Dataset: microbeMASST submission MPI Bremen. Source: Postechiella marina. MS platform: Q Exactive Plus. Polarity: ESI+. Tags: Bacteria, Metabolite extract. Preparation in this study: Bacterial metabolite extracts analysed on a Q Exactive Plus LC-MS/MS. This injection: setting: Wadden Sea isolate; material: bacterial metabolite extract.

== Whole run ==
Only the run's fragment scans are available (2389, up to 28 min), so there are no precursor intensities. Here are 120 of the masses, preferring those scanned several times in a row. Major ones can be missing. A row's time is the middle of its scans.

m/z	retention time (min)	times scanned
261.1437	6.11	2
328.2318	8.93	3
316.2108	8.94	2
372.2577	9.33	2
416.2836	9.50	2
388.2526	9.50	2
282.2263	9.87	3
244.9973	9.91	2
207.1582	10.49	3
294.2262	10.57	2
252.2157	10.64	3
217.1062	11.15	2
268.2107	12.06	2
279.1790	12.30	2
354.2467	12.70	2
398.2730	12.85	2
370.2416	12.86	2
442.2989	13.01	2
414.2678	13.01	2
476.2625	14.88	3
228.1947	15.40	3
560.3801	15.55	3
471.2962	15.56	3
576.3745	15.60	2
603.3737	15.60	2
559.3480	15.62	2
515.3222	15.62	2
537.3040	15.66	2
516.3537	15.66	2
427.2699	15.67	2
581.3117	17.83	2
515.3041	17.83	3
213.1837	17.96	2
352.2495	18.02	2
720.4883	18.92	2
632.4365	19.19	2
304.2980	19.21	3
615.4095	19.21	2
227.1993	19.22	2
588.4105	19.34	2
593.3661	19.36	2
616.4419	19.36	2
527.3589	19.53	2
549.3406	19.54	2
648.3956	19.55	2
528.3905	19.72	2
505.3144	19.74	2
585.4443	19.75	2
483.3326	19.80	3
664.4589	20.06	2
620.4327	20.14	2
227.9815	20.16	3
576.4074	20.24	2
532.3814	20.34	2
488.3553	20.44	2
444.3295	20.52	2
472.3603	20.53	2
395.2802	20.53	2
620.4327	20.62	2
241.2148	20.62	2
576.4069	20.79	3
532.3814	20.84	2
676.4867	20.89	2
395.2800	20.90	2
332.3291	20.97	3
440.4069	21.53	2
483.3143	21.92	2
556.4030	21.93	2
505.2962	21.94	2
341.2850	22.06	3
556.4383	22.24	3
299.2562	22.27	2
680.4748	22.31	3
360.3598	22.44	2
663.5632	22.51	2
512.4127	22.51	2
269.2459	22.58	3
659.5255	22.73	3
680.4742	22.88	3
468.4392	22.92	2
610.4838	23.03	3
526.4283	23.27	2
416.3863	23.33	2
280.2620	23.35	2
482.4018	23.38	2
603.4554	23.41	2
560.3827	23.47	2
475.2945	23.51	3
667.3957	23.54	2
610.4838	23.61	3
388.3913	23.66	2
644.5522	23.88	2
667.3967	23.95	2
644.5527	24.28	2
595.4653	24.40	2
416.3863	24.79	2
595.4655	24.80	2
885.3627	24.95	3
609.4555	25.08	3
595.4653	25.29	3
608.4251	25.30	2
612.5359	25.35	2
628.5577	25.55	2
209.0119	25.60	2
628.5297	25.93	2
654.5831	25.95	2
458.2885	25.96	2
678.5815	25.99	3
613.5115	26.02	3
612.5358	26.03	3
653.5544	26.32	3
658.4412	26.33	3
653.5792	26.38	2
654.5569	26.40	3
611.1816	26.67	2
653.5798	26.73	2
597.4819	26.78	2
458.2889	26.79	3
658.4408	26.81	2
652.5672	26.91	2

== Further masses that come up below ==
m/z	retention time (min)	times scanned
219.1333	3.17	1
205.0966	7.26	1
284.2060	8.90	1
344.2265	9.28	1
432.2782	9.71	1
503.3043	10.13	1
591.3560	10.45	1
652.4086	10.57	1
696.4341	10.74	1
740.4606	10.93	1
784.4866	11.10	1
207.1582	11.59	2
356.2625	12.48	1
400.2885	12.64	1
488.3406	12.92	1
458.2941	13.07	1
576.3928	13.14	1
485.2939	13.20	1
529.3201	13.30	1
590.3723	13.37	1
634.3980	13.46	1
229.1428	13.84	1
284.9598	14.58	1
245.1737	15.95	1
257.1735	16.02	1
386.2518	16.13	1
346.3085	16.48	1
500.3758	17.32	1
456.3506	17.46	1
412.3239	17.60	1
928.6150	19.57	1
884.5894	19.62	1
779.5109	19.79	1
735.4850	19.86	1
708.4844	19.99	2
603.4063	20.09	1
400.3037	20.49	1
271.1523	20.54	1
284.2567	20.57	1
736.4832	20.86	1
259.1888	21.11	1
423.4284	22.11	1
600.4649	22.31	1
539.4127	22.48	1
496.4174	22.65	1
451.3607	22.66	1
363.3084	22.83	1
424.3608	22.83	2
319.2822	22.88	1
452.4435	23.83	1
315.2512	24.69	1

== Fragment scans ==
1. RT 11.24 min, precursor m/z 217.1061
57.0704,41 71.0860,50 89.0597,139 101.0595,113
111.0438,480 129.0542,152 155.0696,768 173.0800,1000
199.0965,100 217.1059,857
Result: Tentatively Lactone G (AA-DEG), O=C1CCCCC(=O)OCCOCCO1 (C10H16O5, [M+H]+). A better scan would help confirm this.
Ranked candidates for C10H16O5 [M+H]+:
- Lactone G (AA-DEG), O=C1CCCCC(=O)OCCOCCO1 (0.58)
- other (0.42)
Annotated peaks:
- m/z 217.1059 C10H17O5+ (precursor)
- m/z 199.0965 C10H15O4+
- m/z 173.0800 C8H13O4+
- m/z 155.0696 C8H11O3+
- m/z 129.0542 C6H9O3+
- m/z 111.0438 C6H7O2+
- m/z 101.0595 C5H9O2+
- m/z 89.0597 C4H9O2+
- m/z 71.0860 C5H11+
- m/z 57.0704 C4H9+

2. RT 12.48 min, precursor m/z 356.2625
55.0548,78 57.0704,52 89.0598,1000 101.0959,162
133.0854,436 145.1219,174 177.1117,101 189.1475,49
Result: Tentatively CCCCOCCOCCOCCOCCOCCOCCO (C16H34O7, [M+NH4]+). Class: Organooxygen compounds.
Ranked candidates for C16H34O7 [M+NH4]+:
- CCCCOCCOCCOCCOCCOCCOCCO (0.69)
- CC(C)COCCOCCOCCOCCOCCOCCO (0.03)
- other (0.28)
Annotated peaks:
- m/z 189.1475 C10H21O3+
- m/z 177.1117 C8H17O4+
- m/z 145.1219 C8H17O2+
- m/z 133.0854 C6H13O3+
- m/z 101.0959 C6H13O+
- m/z 89.0598 C4H9O2+
- m/z 57.0704 C4H9+
- m/z 55.0548 C4H7+

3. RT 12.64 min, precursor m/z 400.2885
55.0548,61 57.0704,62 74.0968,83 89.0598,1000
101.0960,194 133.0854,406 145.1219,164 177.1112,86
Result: [M+NH4]+ of C18H38O8, probably CCCCOCCOCCOCCOCCOCCOCCOCCO.
Ranked candidates for C18H38O8 [M+NH4]+:
- CCCCOCCOCCOCCOCCOCCOCCOCCO (0.72)
- other (0.28)
Annotated peaks:
- m/z 177.1112 C8H17O4+ from *CCOCCOCCOCCO
- m/z 145.1219 C8H17O2+ from *CCOCCOCCCC
- m/z 133.0854 C6H13O3+ from *CCOCCOCCO
- m/z 101.0960 C6H13O+ from *CCOCCCC
- m/z 89.0598 C4H9O2+ from *CCOCCO
- m/z 57.0704 C4H9+ from *CCCC
- m/z 55.0548 C4H7+

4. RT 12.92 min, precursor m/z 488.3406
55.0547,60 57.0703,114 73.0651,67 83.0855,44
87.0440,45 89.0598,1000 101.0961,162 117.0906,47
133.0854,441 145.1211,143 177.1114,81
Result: Tentatively CCCCOCCOCCOCCOCCOCCOCCOCCOCCOCCO (C22H46O10, [M+NH4]+). Class: Organooxygen compounds.
Ranked candidates for C22H46O10 [M+NH4]+:
- CCCCOCCOCCOCCOCCOCCOCCOCCOCCOCCO (0.64)
- other (0.36)
Annotated peaks:
- m/z 177.1114 C8H17O4+
- m/z 145.1211 C8H17O2+
- m/z 133.0854 C6H13O3+
- m/z 117.0906 C6H13O2+
- m/z 101.0961 C6H13O+
- m/z 89.0598 C4H9O2+
- m/z 87.0440 C4H7O2+
- m/z 83.0855 C6H11+
- m/z 73.0651 C4H9O+
- m/z 57.0703 C4H9+
- m/z 55.0547 C4H7+

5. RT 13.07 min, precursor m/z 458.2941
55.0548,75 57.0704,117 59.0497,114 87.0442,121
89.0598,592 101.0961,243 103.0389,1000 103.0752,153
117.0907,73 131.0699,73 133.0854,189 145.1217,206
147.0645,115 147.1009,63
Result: Tentatively CCCCOCCOCCOCCOCCOCCOCCOCCOCC(=O)O (C20H40O10, [M+NH4]+). Class: Carboxylic acids and derivatives.
Ranked candidates for C20H40O10 [M+NH4]+:
- CCCCOCCOCCOCCOCCOCCOCCOCCOCC(=O)O (0.68)
- other (0.32)
Annotated peaks:
- m/z 147.1009 C7H15O3+
- m/z 147.0645 C6H11O4+
- m/z 145.1217 C8H17O2+
- m/z 133.0854 C6H13O3+
- m/z 131.0699 C6H11O3+
- m/z 117.0907 C6H13O2+
- m/z 103.0752 C5H11O2+
- m/z 103.0389 C4H7O3+
- m/z 101.0961 C6H13O+
- m/z 89.0598 C4H9O2+
- m/z 87.0442 C4H7O2+
- m/z 59.0497 C3H7O+
- m/z 57.0704 C4H9+
- m/z 55.0548 C4H7+

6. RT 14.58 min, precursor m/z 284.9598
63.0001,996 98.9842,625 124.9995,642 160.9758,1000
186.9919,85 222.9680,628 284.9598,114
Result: Tris(2-chloroethyl) phosphate, C6H12Cl3O4P, [M+H]+, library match (level 2). SMILES O=P(OCCCl)(OCCCl)OCCCl. Class: Organic acids and derivatives > Organic phosphoric acids and derivatives.

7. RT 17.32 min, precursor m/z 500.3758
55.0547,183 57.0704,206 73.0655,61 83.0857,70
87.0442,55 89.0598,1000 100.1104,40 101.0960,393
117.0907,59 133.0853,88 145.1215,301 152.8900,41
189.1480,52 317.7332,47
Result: [M+NH4]+ of C24H50O9, probably CCCCOCCOCCOCCOCCOCCOCCOCCOCCOCCCC.
Ranked candidates for C24H50O9 [M+NH4]+:
- CCCCOCCOCCOCCOCCOCCOCCOCCOCCOCCCC (0.72)
- other (0.28)
Annotated peaks:
- m/z 189.1480 C10H21O3+ from *CCOCCOCCOCCCC
- m/z 145.1215 C8H17O2+ from *CCOCCOCCCC
- m/z 133.0853 C6H13O3+
- m/z 117.0907 C6H13O2+ from *OCCOCCCC
- m/z 101.0960 C6H13O+ from *CCOCCCC
- m/z 89.0598 C4H9O2+
- m/z 87.0442 C4H7O2+
- m/z 83.0857 C6H11+
- m/z 73.0655 C4H9O+ from *OCCCC
- m/z 57.0704 C4H9+ from *CCCC
- m/z 55.0547 C4H7+

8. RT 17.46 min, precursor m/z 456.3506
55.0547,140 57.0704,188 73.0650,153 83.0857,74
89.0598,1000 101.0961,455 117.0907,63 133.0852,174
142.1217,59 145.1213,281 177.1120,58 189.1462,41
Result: Tentatively CCCCOCCOCCOCCOCCOCCOCCOCCOCCCC (C22H46O8, [M+NH4]+). Class: Organooxygen compounds.
Ranked candidates for C22H46O8 [M+NH4]+:
- CCCCOCCOCCOCCOCCOCCOCCOCCOCCCC (0.64)
- other (0.36)
Annotated peaks:
- m/z 177.1120 C8H17O4+
- m/z 145.1213 C8H17O2+
- m/z 133.0852 C6H13O3+
- m/z 117.0907 C6H13O2+
- m/z 101.0961 C6H13O+
- m/z 89.0598 C4H9O2+
- m/z 83.0857 C6H11+
- m/z 73.0650 C4H9O+
- m/z 57.0704 C4H9+
- m/z 55.0547 C4H7+

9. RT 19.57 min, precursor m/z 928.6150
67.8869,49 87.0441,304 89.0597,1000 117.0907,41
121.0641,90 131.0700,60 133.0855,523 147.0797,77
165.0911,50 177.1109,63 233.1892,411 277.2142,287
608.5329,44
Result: [M+NH4]+ of C46H86O17; a weak lead is CC(C)(C)CC(C)(C)c1ccc(OCCOCCOCCOCCOCCOCCOCCOCCOCCOCCOCCOCCOCCOCCOCCOCCO)cc1 or something close to it.
Ranked candidates for C46H86O17 [M+NH4]+:
- CC(C)(C)CC(C)(C)c1ccc(OCCOCCOCCOCCOCCOCCOCCOCCOCCOCCOCCOCCOCCOCCOCCOCCO)cc1 (0.32)
- CCCCCCCCc1ccc(OCCOCCOCCOCCOCCOCCOCCOCCOCCOCCOCCOCCOCCOCCOCCOCCO)cc1 (0.14)
- other (0.54)
Annotated peaks:
- m/z 277.2142 C18H29O2+
- m/z 233.1892 C16H25O+
- m/z 177.1109 C8H17O4+
- m/z 165.0911 C10H13O2+
- m/z 147.0797 C10H11O+
- m/z 133.0855 C6H13O3+
- m/z 131.0700 C6H11O3+
- m/z 121.0641 C8H9O+
- m/z 117.0907 C6H13O2+
- m/z 89.0597 C4H9O2+
- m/z 87.0441 C4H7O2+

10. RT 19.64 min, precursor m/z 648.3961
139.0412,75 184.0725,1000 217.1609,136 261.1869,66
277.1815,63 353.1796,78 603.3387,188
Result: Lipid: PC O-28:8 (C36H58NO7P, [M+H]+).
Annotated peaks:
- m/z 184.0725 C5H15NO4P+

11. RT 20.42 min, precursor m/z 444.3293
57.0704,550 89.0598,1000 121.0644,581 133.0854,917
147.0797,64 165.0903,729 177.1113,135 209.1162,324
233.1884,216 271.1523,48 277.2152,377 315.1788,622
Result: [M+NH4]+ of C24H42O6, probably CC(C)(C)CC(C)(C)c1ccc(OCCOCCOCCOCCOCCO)cc1.
Ranked candidates for C24H42O6 [M+NH4]+:
- CC(C)(C)CC(C)(C)c1ccc(OCCOCCOCCOCCOCCO)cc1 (0.76)
- other (0.24)
Annotated peaks:
- m/z 315.1788 C16H27O6+ from *c1ccc(OCCOCCOCCOCCOCCO)cc1
- m/z 271.1523 C14H23O5+
- m/z 233.1884 C16H25O+ from *CCOc1ccc(C(C)(C)CC(C)(C)C)cc1
- m/z 209.1162 C12H17O3+
- m/z 165.0903 C10H13O2+
- m/z 147.0797 C10H11O+
- m/z 121.0644 C8H9O+
- m/z 57.0704 C4H9+ from *C(C)(C)C

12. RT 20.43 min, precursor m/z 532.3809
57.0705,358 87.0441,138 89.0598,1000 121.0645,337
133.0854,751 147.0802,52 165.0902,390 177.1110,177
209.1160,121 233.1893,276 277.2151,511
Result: [M+NH4]+ of C28H50O8, probably CC(C)(C)CC(C)(C)c1ccc(OCCOCCOCCOCCOCCOCCOCCO)cc1. Class: Benzene and substituted derivatives.
Ranked candidates for C28H50O8 [M+NH4]+:
- CC(C)(C)CC(C)(C)c1ccc(OCCOCCOCCOCCOCCOCCOCCO)cc1 (0.78)
- other (0.22)
Annotated peaks:
- m/z 277.2151 C18H29O2+ from *CCOCCOc1ccc(C(C)(C)CC(C)(C)C)cc1
- m/z 233.1893 C16H25O+ from *CCOc1ccc(C(C)(C)CC(C)(C)C)cc1
- m/z 209.1160 C12H17O3+
- m/z 165.0902 C10H13O2+
- m/z 147.0802 C10H11O+
- m/z 121.0645 C8H9O+
- m/z 87.0441 C4H7O2+
- m/z 57.0705 C4H9+ from *C(C)(C)C

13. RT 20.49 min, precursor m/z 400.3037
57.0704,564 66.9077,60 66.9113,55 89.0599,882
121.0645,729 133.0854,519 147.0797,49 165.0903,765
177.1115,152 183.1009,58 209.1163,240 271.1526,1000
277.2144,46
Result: [M+NH4]+ of C22H38O5, probably Triton X-45(n=4), CC(C)(C)CC(C)(C)c1ccc(OCCOCCOCCOCCO)cc1. Class: Benzene and substituted derivatives.
Ranked candidates for C22H38O5 [M+NH4]+:
- Triton X-45(n=4), CC(C)(C)CC(C)(C)c1ccc(OCCOCCOCCOCCO)cc1 (0.79)
- other (0.21)
Annotated peaks:
- m/z 271.1526 C14H23O5+ from *c1ccc(OCCOCCOCCOCCO)cc1
- m/z 209.1163 C12H17O3+
- m/z 183.1009 C10H15O3+
- m/z 165.0903 C10H13O2+
- m/z 147.0797 C10H11O+
- m/z 121.0645 C8H9O+
- m/z 57.0704 C4H9+ from *C(C)(C)C

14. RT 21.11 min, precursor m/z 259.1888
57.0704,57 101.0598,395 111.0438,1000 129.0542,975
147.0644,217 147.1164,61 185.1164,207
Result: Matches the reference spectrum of dibutyladipate. Formula C14H26O4, ion [M+H]+, structure CCCCOC(=O)CCCCC(=O)OCCCC. Compound class: Lipids and lipid-like molecules / Fatty Acyls.
Annotated peaks:
- m/z 185.1164 C10H17O3+ from *C(=O)CCCCC(=O)OCCCC
- m/z 147.0644 C6H11O4+
- m/z 129.0542 C6H9O3+
- m/z 111.0438 C6H7O2+
- m/z 101.0598 C5H9O2+ from *C(=O)OCCCC
- m/z 57.0704 C4H9+ from *CCCC

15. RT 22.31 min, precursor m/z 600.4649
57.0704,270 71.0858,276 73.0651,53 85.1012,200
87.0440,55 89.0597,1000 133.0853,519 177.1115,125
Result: Putatively Polidocanol (C30H62O10, [M+NH4]+): C(COCCO)OCCOCCOCCOCCOCCOCCOCCOCCCCCCCCCCCC The spectrum does not place double bonds or branches.
Annotated peaks:
- m/z 177.1115 C8H17O4+
- m/z 133.0853 C6H13O3+
- m/z 89.0597 C4H9O2+
- m/z 85.1012 C6H13+
- m/z 73.0651 C4H9O+
- m/z 71.0858 C5H11+
- m/z 57.0704 C4H9+

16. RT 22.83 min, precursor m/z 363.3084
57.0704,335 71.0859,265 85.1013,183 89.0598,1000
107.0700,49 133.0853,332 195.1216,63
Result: 3,6,9,12-Tetraoxatetracosan-1-ol, C20H42O5, [M+H]+, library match (level 2). SMILES CCCCCCCCCCCCOCCOCCOCCOCCO Branching and double-bond position are not determined by this spectrum.
Annotated peaks:
- m/z 195.1216 C8H19O5+
- m/z 107.0700 C4H11O3+
- m/z 85.1013 C6H13+
- m/z 71.0859 C5H11+
- m/z 57.0704 C4H9+

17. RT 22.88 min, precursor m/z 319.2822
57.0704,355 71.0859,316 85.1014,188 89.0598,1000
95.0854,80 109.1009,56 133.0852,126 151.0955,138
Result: Triethylene Glycol Monododecyl Ether, C18H38O4, [M+H]+, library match (level 2). SMILES CCCCCCCCCCCCOCCOCCOCCO Chain isomers are possible.
Annotated peaks:
- m/z 151.0955 C6H15O4+
- m/z 85.1014 C6H13+
- m/z 71.0859 C5H11+
- m/z 57.0704 C4H9+

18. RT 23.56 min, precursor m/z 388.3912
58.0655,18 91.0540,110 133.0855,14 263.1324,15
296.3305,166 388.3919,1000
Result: [M]+ of C27H50N: N-Benzyldimethylstearyl ammonium, CCCCCCCCCCCCCCCCCC[N+](C)(C)Cc1ccccc1, or an isomer much like it. Class: Benzene and substituted derivatives.
Annotated peaks:
- m/z 388.3919 C27H50N+ (precursor)
- m/z 296.3305 C20H42N+
- m/z 91.0540 C7H7+
- m/z 58.0655 C3H8N+

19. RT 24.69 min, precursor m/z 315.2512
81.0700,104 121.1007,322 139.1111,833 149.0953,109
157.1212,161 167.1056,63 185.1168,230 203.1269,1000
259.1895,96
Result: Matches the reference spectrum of Dibutyl sebacate. Formula C18H34O4, ion [M+H]+, structure C(CCCCCCC(=O)OCCCC)CC(=O)OCCCC.
Annotated peaks:
- m/z 259.1895 C14H27O4+ from *OC(=O)CCCCCCCCC(=O)OCCCC
- m/z 203.1269 C10H19O4+
- m/z 185.1168 C10H17O3+
- m/z 167.1056 C10H15O2+
- m/z 157.1212 C9H17O2+ from *CCCCC(=O)OCCCC
- m/z 149.0953 C10H13O+
- m/z 139.1111 C9H15O+
- m/z 121.1007 C9H13+
- m/z 81.0700 C6H9+

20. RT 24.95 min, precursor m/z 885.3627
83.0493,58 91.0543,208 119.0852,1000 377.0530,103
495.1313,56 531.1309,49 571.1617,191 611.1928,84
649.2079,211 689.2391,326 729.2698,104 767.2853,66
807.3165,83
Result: Tentatively CC(C)(c1ccccc1)c1ccc(OP2(=O)OCC3(CO2)COP(=O)(Oc2ccc(C(C)(C)c4ccccc4)cc2C(C)(C)c2ccccc2)OC3)c(C(C)(C)c2ccccc2)c1 (C53H58O8P2, [M+H]+).
Ranked candidates for C53H58O8P2 [M+H]+:
- CC(C)(c1ccccc1)c1ccc(OP2(=O)OCC3(CO2)COP(=O)(Oc2ccc(C(C)(C)c4ccccc4)cc2C(C)(C)c2ccccc2)OC3)c(C(C)(C)c2ccccc2)c1 (0.58)
- other (0.42)
Annotated peaks:
- m/z 807.3165 C47H53O8P2+
- m/z 729.2698 C41H47O8P2+
- m/z 611.1928 C32H37O8P2+
- m/z 571.1617 C29H33O8P2+
- m/z 531.1309 C26H29O8P2+
- m/z 377.0530 C14H19O8P2+
- m/z 119.0852 C9H11+
- m/z 91.0543 C7H7+
- m/z 83.0493 C5H7O+

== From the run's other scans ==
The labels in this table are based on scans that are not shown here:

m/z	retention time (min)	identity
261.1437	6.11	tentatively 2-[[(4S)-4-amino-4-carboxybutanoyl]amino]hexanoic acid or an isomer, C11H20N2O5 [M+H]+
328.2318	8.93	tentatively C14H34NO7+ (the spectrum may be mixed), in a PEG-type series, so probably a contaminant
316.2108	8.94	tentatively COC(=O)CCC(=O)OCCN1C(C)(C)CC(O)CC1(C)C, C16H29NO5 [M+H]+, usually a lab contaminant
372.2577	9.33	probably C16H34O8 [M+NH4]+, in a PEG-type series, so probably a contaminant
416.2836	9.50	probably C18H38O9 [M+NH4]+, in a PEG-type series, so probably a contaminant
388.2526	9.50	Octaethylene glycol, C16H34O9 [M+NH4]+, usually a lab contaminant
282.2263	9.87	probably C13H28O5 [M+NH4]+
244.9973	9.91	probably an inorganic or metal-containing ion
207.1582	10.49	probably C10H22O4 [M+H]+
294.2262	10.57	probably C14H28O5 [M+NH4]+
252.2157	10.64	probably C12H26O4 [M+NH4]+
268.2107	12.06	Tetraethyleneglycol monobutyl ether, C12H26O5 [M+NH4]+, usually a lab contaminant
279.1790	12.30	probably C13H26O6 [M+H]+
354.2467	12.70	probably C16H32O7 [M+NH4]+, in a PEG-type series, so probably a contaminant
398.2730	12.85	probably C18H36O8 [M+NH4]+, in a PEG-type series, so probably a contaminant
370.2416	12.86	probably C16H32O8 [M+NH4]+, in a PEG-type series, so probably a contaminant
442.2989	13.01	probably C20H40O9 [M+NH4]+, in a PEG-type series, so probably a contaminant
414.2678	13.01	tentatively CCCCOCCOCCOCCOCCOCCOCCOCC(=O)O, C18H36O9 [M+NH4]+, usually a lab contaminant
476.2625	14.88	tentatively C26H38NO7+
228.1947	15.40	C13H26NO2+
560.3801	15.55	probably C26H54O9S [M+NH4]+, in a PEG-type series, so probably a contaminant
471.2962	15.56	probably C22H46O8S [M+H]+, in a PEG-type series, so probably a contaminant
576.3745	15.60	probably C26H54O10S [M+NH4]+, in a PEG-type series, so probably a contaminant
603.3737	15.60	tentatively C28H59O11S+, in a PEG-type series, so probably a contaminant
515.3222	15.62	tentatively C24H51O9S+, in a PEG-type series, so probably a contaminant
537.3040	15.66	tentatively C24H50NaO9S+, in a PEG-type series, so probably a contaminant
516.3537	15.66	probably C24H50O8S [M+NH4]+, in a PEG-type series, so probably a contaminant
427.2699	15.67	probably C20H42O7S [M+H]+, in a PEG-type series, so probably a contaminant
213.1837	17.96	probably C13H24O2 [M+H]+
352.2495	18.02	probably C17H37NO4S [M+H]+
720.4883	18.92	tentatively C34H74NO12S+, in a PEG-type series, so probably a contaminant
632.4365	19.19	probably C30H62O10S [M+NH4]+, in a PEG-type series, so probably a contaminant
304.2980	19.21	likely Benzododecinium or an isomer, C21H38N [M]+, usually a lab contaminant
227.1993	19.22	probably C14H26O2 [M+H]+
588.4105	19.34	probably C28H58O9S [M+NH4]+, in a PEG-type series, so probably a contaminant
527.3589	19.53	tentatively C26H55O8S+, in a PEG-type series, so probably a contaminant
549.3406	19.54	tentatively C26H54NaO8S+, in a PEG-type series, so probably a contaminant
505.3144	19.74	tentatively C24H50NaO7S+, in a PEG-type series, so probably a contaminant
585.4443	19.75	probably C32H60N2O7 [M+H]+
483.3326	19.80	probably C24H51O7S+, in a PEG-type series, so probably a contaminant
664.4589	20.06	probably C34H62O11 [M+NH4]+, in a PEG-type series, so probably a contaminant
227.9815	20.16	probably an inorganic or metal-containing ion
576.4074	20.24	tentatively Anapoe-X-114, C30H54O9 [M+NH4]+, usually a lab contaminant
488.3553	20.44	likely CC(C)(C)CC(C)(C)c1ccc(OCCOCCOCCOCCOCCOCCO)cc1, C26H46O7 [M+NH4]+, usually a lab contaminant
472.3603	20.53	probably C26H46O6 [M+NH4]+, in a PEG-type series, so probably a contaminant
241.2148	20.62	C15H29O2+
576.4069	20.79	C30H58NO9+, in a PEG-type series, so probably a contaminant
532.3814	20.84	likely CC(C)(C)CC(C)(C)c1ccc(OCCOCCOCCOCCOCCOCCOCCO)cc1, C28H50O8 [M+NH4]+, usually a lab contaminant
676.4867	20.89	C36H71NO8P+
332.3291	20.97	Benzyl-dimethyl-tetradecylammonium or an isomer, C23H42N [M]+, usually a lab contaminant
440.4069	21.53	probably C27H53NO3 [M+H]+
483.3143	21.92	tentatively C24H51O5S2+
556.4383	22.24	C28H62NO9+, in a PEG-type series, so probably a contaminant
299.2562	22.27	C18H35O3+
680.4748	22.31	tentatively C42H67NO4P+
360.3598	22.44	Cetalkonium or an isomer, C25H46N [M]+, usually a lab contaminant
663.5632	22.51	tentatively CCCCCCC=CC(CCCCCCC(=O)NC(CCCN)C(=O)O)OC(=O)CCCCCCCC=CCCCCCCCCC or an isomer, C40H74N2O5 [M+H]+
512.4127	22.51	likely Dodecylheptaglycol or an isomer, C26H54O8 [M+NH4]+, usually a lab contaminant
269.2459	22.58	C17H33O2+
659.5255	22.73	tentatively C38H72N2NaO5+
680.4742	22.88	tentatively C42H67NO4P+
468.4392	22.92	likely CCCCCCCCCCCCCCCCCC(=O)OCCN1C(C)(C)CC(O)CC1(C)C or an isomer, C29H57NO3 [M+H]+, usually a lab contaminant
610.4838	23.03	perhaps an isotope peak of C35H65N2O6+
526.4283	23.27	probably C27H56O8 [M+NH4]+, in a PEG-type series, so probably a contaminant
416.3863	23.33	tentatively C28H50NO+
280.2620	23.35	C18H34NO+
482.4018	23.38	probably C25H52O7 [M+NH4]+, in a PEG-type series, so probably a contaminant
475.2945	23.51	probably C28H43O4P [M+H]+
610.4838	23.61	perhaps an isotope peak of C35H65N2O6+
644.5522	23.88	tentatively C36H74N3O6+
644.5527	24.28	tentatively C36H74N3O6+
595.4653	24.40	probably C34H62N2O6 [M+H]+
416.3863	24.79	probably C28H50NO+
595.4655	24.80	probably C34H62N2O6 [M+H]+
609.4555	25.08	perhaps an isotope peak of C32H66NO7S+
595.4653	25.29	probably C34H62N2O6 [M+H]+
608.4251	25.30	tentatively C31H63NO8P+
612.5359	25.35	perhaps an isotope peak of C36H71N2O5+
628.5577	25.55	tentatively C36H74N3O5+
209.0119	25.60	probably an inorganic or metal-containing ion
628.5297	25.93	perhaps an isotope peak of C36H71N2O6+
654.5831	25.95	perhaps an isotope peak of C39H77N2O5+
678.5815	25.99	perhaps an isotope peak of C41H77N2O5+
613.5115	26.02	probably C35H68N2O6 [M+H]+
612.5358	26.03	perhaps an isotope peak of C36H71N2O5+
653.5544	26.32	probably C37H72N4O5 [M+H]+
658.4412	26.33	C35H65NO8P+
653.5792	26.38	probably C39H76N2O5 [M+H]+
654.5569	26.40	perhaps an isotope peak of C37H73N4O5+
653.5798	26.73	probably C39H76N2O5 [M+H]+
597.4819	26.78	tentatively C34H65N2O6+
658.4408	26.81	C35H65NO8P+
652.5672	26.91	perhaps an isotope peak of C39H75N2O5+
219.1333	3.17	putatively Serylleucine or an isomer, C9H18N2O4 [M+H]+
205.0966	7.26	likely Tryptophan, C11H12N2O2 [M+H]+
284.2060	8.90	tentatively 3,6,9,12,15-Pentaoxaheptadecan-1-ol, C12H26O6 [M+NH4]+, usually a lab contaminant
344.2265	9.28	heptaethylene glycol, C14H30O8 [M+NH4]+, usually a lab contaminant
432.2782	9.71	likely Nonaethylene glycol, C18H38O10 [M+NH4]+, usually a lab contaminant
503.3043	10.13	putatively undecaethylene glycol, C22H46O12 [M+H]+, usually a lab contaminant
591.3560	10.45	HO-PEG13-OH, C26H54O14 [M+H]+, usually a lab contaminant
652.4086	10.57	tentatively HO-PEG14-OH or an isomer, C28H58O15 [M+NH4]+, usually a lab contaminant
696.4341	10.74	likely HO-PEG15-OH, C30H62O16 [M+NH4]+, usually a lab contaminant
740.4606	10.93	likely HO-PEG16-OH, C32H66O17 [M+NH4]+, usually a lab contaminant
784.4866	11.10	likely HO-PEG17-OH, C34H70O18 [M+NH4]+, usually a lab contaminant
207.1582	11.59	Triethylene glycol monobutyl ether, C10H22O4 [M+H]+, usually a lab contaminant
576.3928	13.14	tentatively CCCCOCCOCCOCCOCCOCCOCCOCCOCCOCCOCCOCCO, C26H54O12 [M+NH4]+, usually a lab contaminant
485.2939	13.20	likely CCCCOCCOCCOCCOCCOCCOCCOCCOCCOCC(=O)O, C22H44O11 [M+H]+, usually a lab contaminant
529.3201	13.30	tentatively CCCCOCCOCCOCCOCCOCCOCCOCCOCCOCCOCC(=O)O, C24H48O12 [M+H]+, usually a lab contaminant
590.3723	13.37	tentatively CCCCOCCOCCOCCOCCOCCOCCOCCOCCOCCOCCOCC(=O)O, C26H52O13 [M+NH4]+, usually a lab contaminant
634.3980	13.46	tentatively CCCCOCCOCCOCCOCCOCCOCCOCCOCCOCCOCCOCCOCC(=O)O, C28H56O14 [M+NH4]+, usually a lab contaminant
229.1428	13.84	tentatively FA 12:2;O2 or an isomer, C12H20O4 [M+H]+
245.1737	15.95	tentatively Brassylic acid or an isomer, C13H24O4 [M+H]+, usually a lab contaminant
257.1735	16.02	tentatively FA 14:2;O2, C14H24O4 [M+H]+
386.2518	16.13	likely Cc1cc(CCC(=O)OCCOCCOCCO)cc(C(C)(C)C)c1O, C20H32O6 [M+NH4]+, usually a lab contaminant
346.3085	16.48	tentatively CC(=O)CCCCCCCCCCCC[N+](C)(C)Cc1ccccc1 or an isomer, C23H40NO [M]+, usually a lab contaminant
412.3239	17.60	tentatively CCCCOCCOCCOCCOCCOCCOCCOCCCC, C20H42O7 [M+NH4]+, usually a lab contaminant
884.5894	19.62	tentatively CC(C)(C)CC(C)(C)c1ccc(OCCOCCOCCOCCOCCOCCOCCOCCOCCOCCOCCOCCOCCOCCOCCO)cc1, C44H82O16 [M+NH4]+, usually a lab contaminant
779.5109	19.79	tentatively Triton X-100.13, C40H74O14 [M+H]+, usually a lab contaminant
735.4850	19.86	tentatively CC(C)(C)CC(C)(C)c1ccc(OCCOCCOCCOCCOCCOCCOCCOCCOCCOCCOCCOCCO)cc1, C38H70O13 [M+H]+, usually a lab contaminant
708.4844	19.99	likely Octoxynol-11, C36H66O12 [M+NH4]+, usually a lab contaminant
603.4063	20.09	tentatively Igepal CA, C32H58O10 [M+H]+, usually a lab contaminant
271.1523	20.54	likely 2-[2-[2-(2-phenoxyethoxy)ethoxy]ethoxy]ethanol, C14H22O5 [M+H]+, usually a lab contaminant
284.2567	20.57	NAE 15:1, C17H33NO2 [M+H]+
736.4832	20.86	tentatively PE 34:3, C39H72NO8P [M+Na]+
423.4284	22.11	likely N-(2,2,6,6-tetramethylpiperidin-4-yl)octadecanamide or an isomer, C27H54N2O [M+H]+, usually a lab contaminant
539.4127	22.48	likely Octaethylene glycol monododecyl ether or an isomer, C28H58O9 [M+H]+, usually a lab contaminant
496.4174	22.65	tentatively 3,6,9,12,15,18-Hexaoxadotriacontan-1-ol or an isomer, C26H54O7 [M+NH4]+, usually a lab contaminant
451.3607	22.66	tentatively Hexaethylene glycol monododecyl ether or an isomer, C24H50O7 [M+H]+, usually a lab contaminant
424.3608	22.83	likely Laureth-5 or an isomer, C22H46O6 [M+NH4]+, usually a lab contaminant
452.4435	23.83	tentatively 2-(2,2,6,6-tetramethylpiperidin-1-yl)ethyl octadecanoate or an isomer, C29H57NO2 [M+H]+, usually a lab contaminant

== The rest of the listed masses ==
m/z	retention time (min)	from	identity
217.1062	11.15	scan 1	tentatively Lactone G (AA-DEG), C10H16O5 [M+H]+, usually a lab contaminant
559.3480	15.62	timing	probably [M+H]+ of the molecule that gives 576.3745 (C26H54O10S), in a PEG-type series, so probably a contaminant
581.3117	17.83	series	likely an ethoxylated polymer, in a series with steps of C2H4O
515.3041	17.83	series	likely an ethoxylated polymer, in a series with steps of C2H4O
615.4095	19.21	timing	probably [M+H]+ of the molecule that gives 632.4365 (C30H62O10S), in a PEG-type series, so probably a contaminant
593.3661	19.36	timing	probably [M+Na]+ of the molecule that gives 588.4105 (C28H58O9S), in a PEG-type series, so probably a contaminant
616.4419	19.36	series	likely an ethoxylated polymer, in a series with steps of C2H4O
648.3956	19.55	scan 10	PC O-28:8, C36H58NO7P [M+H]+
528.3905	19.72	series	likely an ethoxylated polymer, in a series with steps of C2H4O
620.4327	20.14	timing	probably [M+NH4]+ of the molecule that gives 603.4063 (tentatively Igepal CA), usually a lab contaminant
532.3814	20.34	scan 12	likely CC(C)(C)CC(C)(C)c1ccc(OCCOCCOCCOCCOCCOCCOCCO)cc1, C28H50O8 [M+NH4]+, usually a lab contaminant
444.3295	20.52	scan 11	likely CC(C)(C)CC(C)(C)c1ccc(OCCOCCOCCOCCOCCO)cc1, C24H42O6 [M+NH4]+, usually a lab contaminant
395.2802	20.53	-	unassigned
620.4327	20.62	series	likely an ethoxylated polymer, in a series with steps of C2H4O
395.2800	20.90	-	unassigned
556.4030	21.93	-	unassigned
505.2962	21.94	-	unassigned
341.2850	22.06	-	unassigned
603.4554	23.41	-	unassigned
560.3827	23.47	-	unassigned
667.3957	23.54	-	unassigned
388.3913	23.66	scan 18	N-Benzyldimethylstearyl ammonium or an isomer, C27H50N [M]+, usually a lab contaminant
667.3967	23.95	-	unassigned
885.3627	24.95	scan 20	tentatively CC(C)(c1ccccc1)c1ccc(OP2(=O)OCC3(CO2)COP(=O)(Oc2ccc(C(C)(C)c4ccccc4)cc2C(C)(C)c2ccccc2)OC3)c(C(C)(C)c2ccccc2)c1, C53H58O8P2 [M+H]+, usually a lab contaminant
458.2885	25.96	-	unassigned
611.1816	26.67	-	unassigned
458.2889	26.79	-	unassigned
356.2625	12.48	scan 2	tentatively CCCCOCCOCCOCCOCCOCCOCCO, C16H34O7 [M+NH4]+, usually a lab contaminant
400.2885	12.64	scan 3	likely CCCCOCCOCCOCCOCCOCCOCCOCCO, C18H38O8 [M+NH4]+, usually a lab contaminant
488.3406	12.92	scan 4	tentatively CCCCOCCOCCOCCOCCOCCOCCOCCOCCOCCO, C22H46O10 [M+NH4]+, usually a lab contaminant
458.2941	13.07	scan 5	tentatively CCCCOCCOCCOCCOCCOCCOCCOCCOCC(=O)O, C20H40O10 [M+NH4]+, usually a lab contaminant
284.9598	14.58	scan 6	putatively Tris(2-chloroethyl) phosphate, C6H12Cl3O4P [M+H]+, usually a lab contaminant
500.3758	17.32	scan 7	likely CCCCOCCOCCOCCOCCOCCOCCOCCOCCOCCCC, C24H50O9 [M+NH4]+, usually a lab contaminant
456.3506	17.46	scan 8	tentatively CCCCOCCOCCOCCOCCOCCOCCOCCOCCCC, C22H46O8 [M+NH4]+, usually a lab contaminant
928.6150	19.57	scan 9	tentatively CC(C)(C)CC(C)(C)c1ccc(OCCOCCOCCOCCOCCOCCOCCOCCOCCOCCOCCOCCOCCOCCOCCOCCO)cc1 or an isomer, C46H86O17 [M+NH4]+, usually a lab contaminant
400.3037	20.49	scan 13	likely Triton X-45(n=4), C22H38O5 [M+NH4]+, usually a lab contaminant
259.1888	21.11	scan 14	putatively dibutyladipate, C14H26O4 [M+H]+, usually a lab contaminant
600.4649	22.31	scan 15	putatively Polidocanol or an isomer, C30H62O10 [M+NH4]+, usually a lab contaminant
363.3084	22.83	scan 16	putatively 3,6,9,12-Tetraoxatetracosan-1-ol or an isomer, C20H42O5 [M+H]+, usually a lab contaminant
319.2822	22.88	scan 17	putatively Triethylene Glycol Monododecyl Ether or an isomer, C18H38O4 [M+H]+, usually a lab contaminant
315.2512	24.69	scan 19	putatively Dibutyl sebacate, C18H34O4 [M+H]+, usually a lab contaminant

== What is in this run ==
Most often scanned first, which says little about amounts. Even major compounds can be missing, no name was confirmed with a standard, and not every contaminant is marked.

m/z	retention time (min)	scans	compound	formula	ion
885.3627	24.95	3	tentatively CC(C)(c1ccccc1)c1ccc(OP2(=O)OCC3(CO2)COP(=O)(Oc2ccc(C(C)(C)c4ccccc4)cc2C(C)(C)c2ccccc2)OC3)c(C(C)(C)c2ccccc2)c1, usually a lab contaminant	C53H58O8P2	[M+H]+
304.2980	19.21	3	likely Benzododecinium or an isomer, usually a lab contaminant	C21H38N	[M]+
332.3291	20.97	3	Benzyl-dimethyl-tetradecylammonium or an isomer, usually a lab contaminant	C23H42N	[M]+
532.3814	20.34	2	likely CC(C)(C)CC(C)(C)c1ccc(OCCOCCOCCOCCOCCOCCOCCO)cc1, usually a lab contaminant	C28H50O8	[M+NH4]+
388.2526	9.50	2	Octaethylene glycol, usually a lab contaminant	C16H34O9	[M+NH4]+
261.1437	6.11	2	tentatively 2-[[(4S)-4-amino-4-carboxybutanoyl]amino]hexanoic acid or an isomer	C11H20N2O5	[M+H]+
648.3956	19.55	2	PC O-28:8	C36H58NO7P	[M+H]+
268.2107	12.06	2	Tetraethyleneglycol monobutyl ether, usually a lab contaminant	C12H26O5	[M+NH4]+
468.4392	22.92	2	likely CCCCCCCCCCCCCCCCCC(=O)OCCN1C(C)(C)CC(O)CC1(C)C or an isomer, usually a lab contaminant	C29H57NO3	[M+H]+
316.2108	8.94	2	tentatively COC(=O)CCC(=O)OCCN1C(C)(C)CC(O)CC1(C)C, usually a lab contaminant	C16H29NO5	[M+H]+
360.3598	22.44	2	Cetalkonium or an isomer, usually a lab contaminant	C25H46N	[M]+
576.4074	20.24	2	tentatively Anapoe-X-114, usually a lab contaminant	C30H54O9	[M+NH4]+
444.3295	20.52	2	likely CC(C)(C)CC(C)(C)c1ccc(OCCOCCOCCOCCOCCO)cc1, usually a lab contaminant	C24H42O6	[M+NH4]+
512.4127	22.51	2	likely Dodecylheptaglycol or an isomer, usually a lab contaminant	C26H54O8	[M+NH4]+
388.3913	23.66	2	N-Benzyldimethylstearyl ammonium or an isomer, usually a lab contaminant	C27H50N	[M]+
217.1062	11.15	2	tentatively Lactone G (AA-DEG), usually a lab contaminant	C10H16O5	[M+H]+
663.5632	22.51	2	tentatively CCCCCCC=CC(CCCCCCC(=O)NC(CCCN)C(=O)O)OC(=O)CCCCCCCC=CCCCCCCCCC or an isomer	C40H74N2O5	[M+H]+
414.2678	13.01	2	tentatively CCCCOCCOCCOCCOCCOCCOCCOCC(=O)O, usually a lab contaminant	C18H36O9	[M+NH4]+
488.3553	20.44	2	likely CC(C)(C)CC(C)(C)c1ccc(OCCOCCOCCOCCOCCOCCO)cc1, usually a lab contaminant	C26H46O7	[M+NH4]+
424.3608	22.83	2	likely Laureth-5 or an isomer, usually a lab contaminant	C22H46O6	[M+NH4]+
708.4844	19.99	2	likely Octoxynol-11, usually a lab contaminant	C36H66O12	[M+NH4]+
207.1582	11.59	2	Triethylene glycol monobutyl ether, usually a lab contaminant	C10H22O4	[M+H]+
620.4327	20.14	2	tentatively Igepal CA, usually a lab contaminant	C32H58O10	probably [M+NH4]+
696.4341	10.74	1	likely HO-PEG15-OH, usually a lab contaminant	C30H62O16	[M+NH4]+
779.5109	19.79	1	tentatively Triton X-100.13, usually a lab contaminant	C40H74O14	[M+H]+
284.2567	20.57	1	NAE 15:1	C17H33NO2	[M+H]+
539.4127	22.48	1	likely Octaethylene glycol monododecyl ether or an isomer, usually a lab contaminant	C28H58O9	[M+H]+
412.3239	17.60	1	tentatively CCCCOCCOCCOCCOCCOCCOCCOCCCC, usually a lab contaminant	C20H42O7	[M+NH4]+
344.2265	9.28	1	heptaethylene glycol, usually a lab contaminant	C14H30O8	[M+NH4]+
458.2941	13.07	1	tentatively CCCCOCCOCCOCCOCCOCCOCCOCCOCC(=O)O, usually a lab contaminant	C20H40O10	[M+NH4]+
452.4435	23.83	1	tentatively 2-(2,2,6,6-tetramethylpiperidin-1-yl)ethyl octadecanoate or an isomer, usually a lab contaminant	C29H57NO2	[M+H]+
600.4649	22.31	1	putatively Polidocanol or an isomer, usually a lab contaminant	C30H62O10	[M+NH4]+
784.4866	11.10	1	likely HO-PEG17-OH, usually a lab contaminant	C34H70O18	[M+NH4]+
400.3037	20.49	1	likely Triton X-45(n=4), usually a lab contaminant	C22H38O5	[M+NH4]+
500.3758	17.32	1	likely CCCCOCCOCCOCCOCCOCCOCCOCCOCCOCCCC, usually a lab contaminant	C24H50O9	[M+NH4]+
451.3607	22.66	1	tentatively Hexaethylene glycol monododecyl ether or an isomer, usually a lab contaminant	C24H50O7	[M+H]+
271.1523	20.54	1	likely 2-[2-[2-(2-phenoxyethoxy)ethoxy]ethoxy]ethanol, usually a lab contaminant	C14H22O5	[M+H]+
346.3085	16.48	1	tentatively CC(=O)CCCCCCCCCCCC[N+](C)(C)Cc1ccccc1 or an isomer, usually a lab contaminant	C23H40NO	[M]+
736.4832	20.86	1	tentatively PE 34:3	C39H72NO8P	[M+Na]+
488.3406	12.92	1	tentatively CCCCOCCOCCOCCOCCOCCOCCOCCOCCOCCO, usually a lab contaminant	C22H46O10	[M+NH4]+
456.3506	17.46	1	tentatively CCCCOCCOCCOCCOCCOCCOCCOCCOCCCC, usually a lab contaminant	C22H46O8	[M+NH4]+
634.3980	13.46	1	tentatively CCCCOCCOCCOCCOCCOCCOCCOCCOCCOCCOCCOCCOCC(=O)O, usually a lab contaminant	C28H56O14	[M+NH4]+
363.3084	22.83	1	putatively 3,6,9,12-Tetraoxatetracosan-1-ol or an isomer, usually a lab contaminant	C20H42O5	[M+H]+
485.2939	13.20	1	likely CCCCOCCOCCOCCOCCOCCOCCOCCOCCOCC(=O)O, usually a lab contaminant	C22H44O11	[M+H]+
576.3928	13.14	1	tentatively CCCCOCCOCCOCCOCCOCCOCCOCCOCCOCCOCCOCCO, usually a lab contaminant	C26H54O12	[M+NH4]+
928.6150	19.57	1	tentatively CC(C)(C)CC(C)(C)c1ccc(OCCOCCOCCOCCOCCOCCOCCOCCOCCOCCOCCOCCOCCOCCOCCOCCO)cc1 or an isomer, usually a lab contaminant	C46H86O17	[M+NH4]+
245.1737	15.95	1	tentatively Brassylic acid or an isomer, usually a lab contaminant	C13H24O4	[M+H]+
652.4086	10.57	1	tentatively HO-PEG14-OH or an isomer, usually a lab contaminant	C28H58O15	[M+NH4]+
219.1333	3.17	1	putatively Serylleucine or an isomer	C9H18N2O4	[M+H]+
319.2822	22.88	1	putatively Triethylene Glycol Monododecyl Ether or an isomer, usually a lab contaminant	C18H38O4	[M+H]+
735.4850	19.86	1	tentatively CC(C)(C)CC(C)(C)c1ccc(OCCOCCOCCOCCOCCOCCOCCOCCOCCOCCOCCOCCO)cc1, usually a lab contaminant	C38H70O13	[M+H]+
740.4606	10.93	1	likely HO-PEG16-OH, usually a lab contaminant	C32H66O17	[M+NH4]+
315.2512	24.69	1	putatively Dibutyl sebacate, usually a lab contaminant	C18H34O4	[M+H]+
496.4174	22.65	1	tentatively 3,6,9,12,15,18-Hexaoxadotriacontan-1-ol or an isomer, usually a lab contaminant	C26H54O7	[M+NH4]+
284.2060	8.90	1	tentatively 3,6,9,12,15-Pentaoxaheptadecan-1-ol, usually a lab contaminant	C12H26O6	[M+NH4]+
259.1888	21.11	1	putatively dibutyladipate, usually a lab contaminant	C14H26O4	[M+H]+
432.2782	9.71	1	likely Nonaethylene glycol, usually a lab contaminant	C18H38O10	[M+NH4]+
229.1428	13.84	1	tentatively FA 12:2;O2 or an isomer	C12H20O4	[M+H]+
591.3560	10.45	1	HO-PEG13-OH, usually a lab contaminant	C26H54O14	[M+H]+
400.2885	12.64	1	likely CCCCOCCOCCOCCOCCOCCOCCOCCO, usually a lab contaminant	C18H38O8	[M+NH4]+
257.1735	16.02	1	tentatively FA 14:2;O2	C14H24O4	[M+H]+
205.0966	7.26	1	likely Tryptophan	C11H12N2O2	[M+H]+
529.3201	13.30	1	tentatively CCCCOCCOCCOCCOCCOCCOCCOCCOCCOCCOCC(=O)O, usually a lab contaminant	C24H48O12	[M+H]+
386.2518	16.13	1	likely Cc1cc(CCC(=O)OCCOCCOCCO)cc(C(C)(C)C)c1O, usually a lab contaminant	C20H32O6	[M+NH4]+
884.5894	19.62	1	tentatively CC(C)(C)CC(C)(C)c1ccc(OCCOCCOCCOCCOCCOCCOCCOCCOCCOCCOCCOCCOCCOCCOCCO)cc1, usually a lab contaminant	C44H82O16	[M+NH4]+
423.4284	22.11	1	likely N-(2,2,6,6-tetramethylpiperidin-4-yl)octadecanamide or an isomer, usually a lab contaminant	C27H54N2O	[M+H]+
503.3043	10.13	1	putatively undecaethylene glycol, usually a lab contaminant	C22H46O12	[M+H]+
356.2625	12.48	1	tentatively CCCCOCCOCCOCCOCCOCCOCCO, usually a lab contaminant	C16H34O7	[M+NH4]+
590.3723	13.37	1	tentatively CCCCOCCOCCOCCOCCOCCOCCOCCOCCOCCOCCOCC(=O)O, usually a lab contaminant	C26H52O13	[M+NH4]+
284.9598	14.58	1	putatively Tris(2-chloroethyl) phosphate, usually a lab contaminant	C6H12Cl3O4P	[M+H]+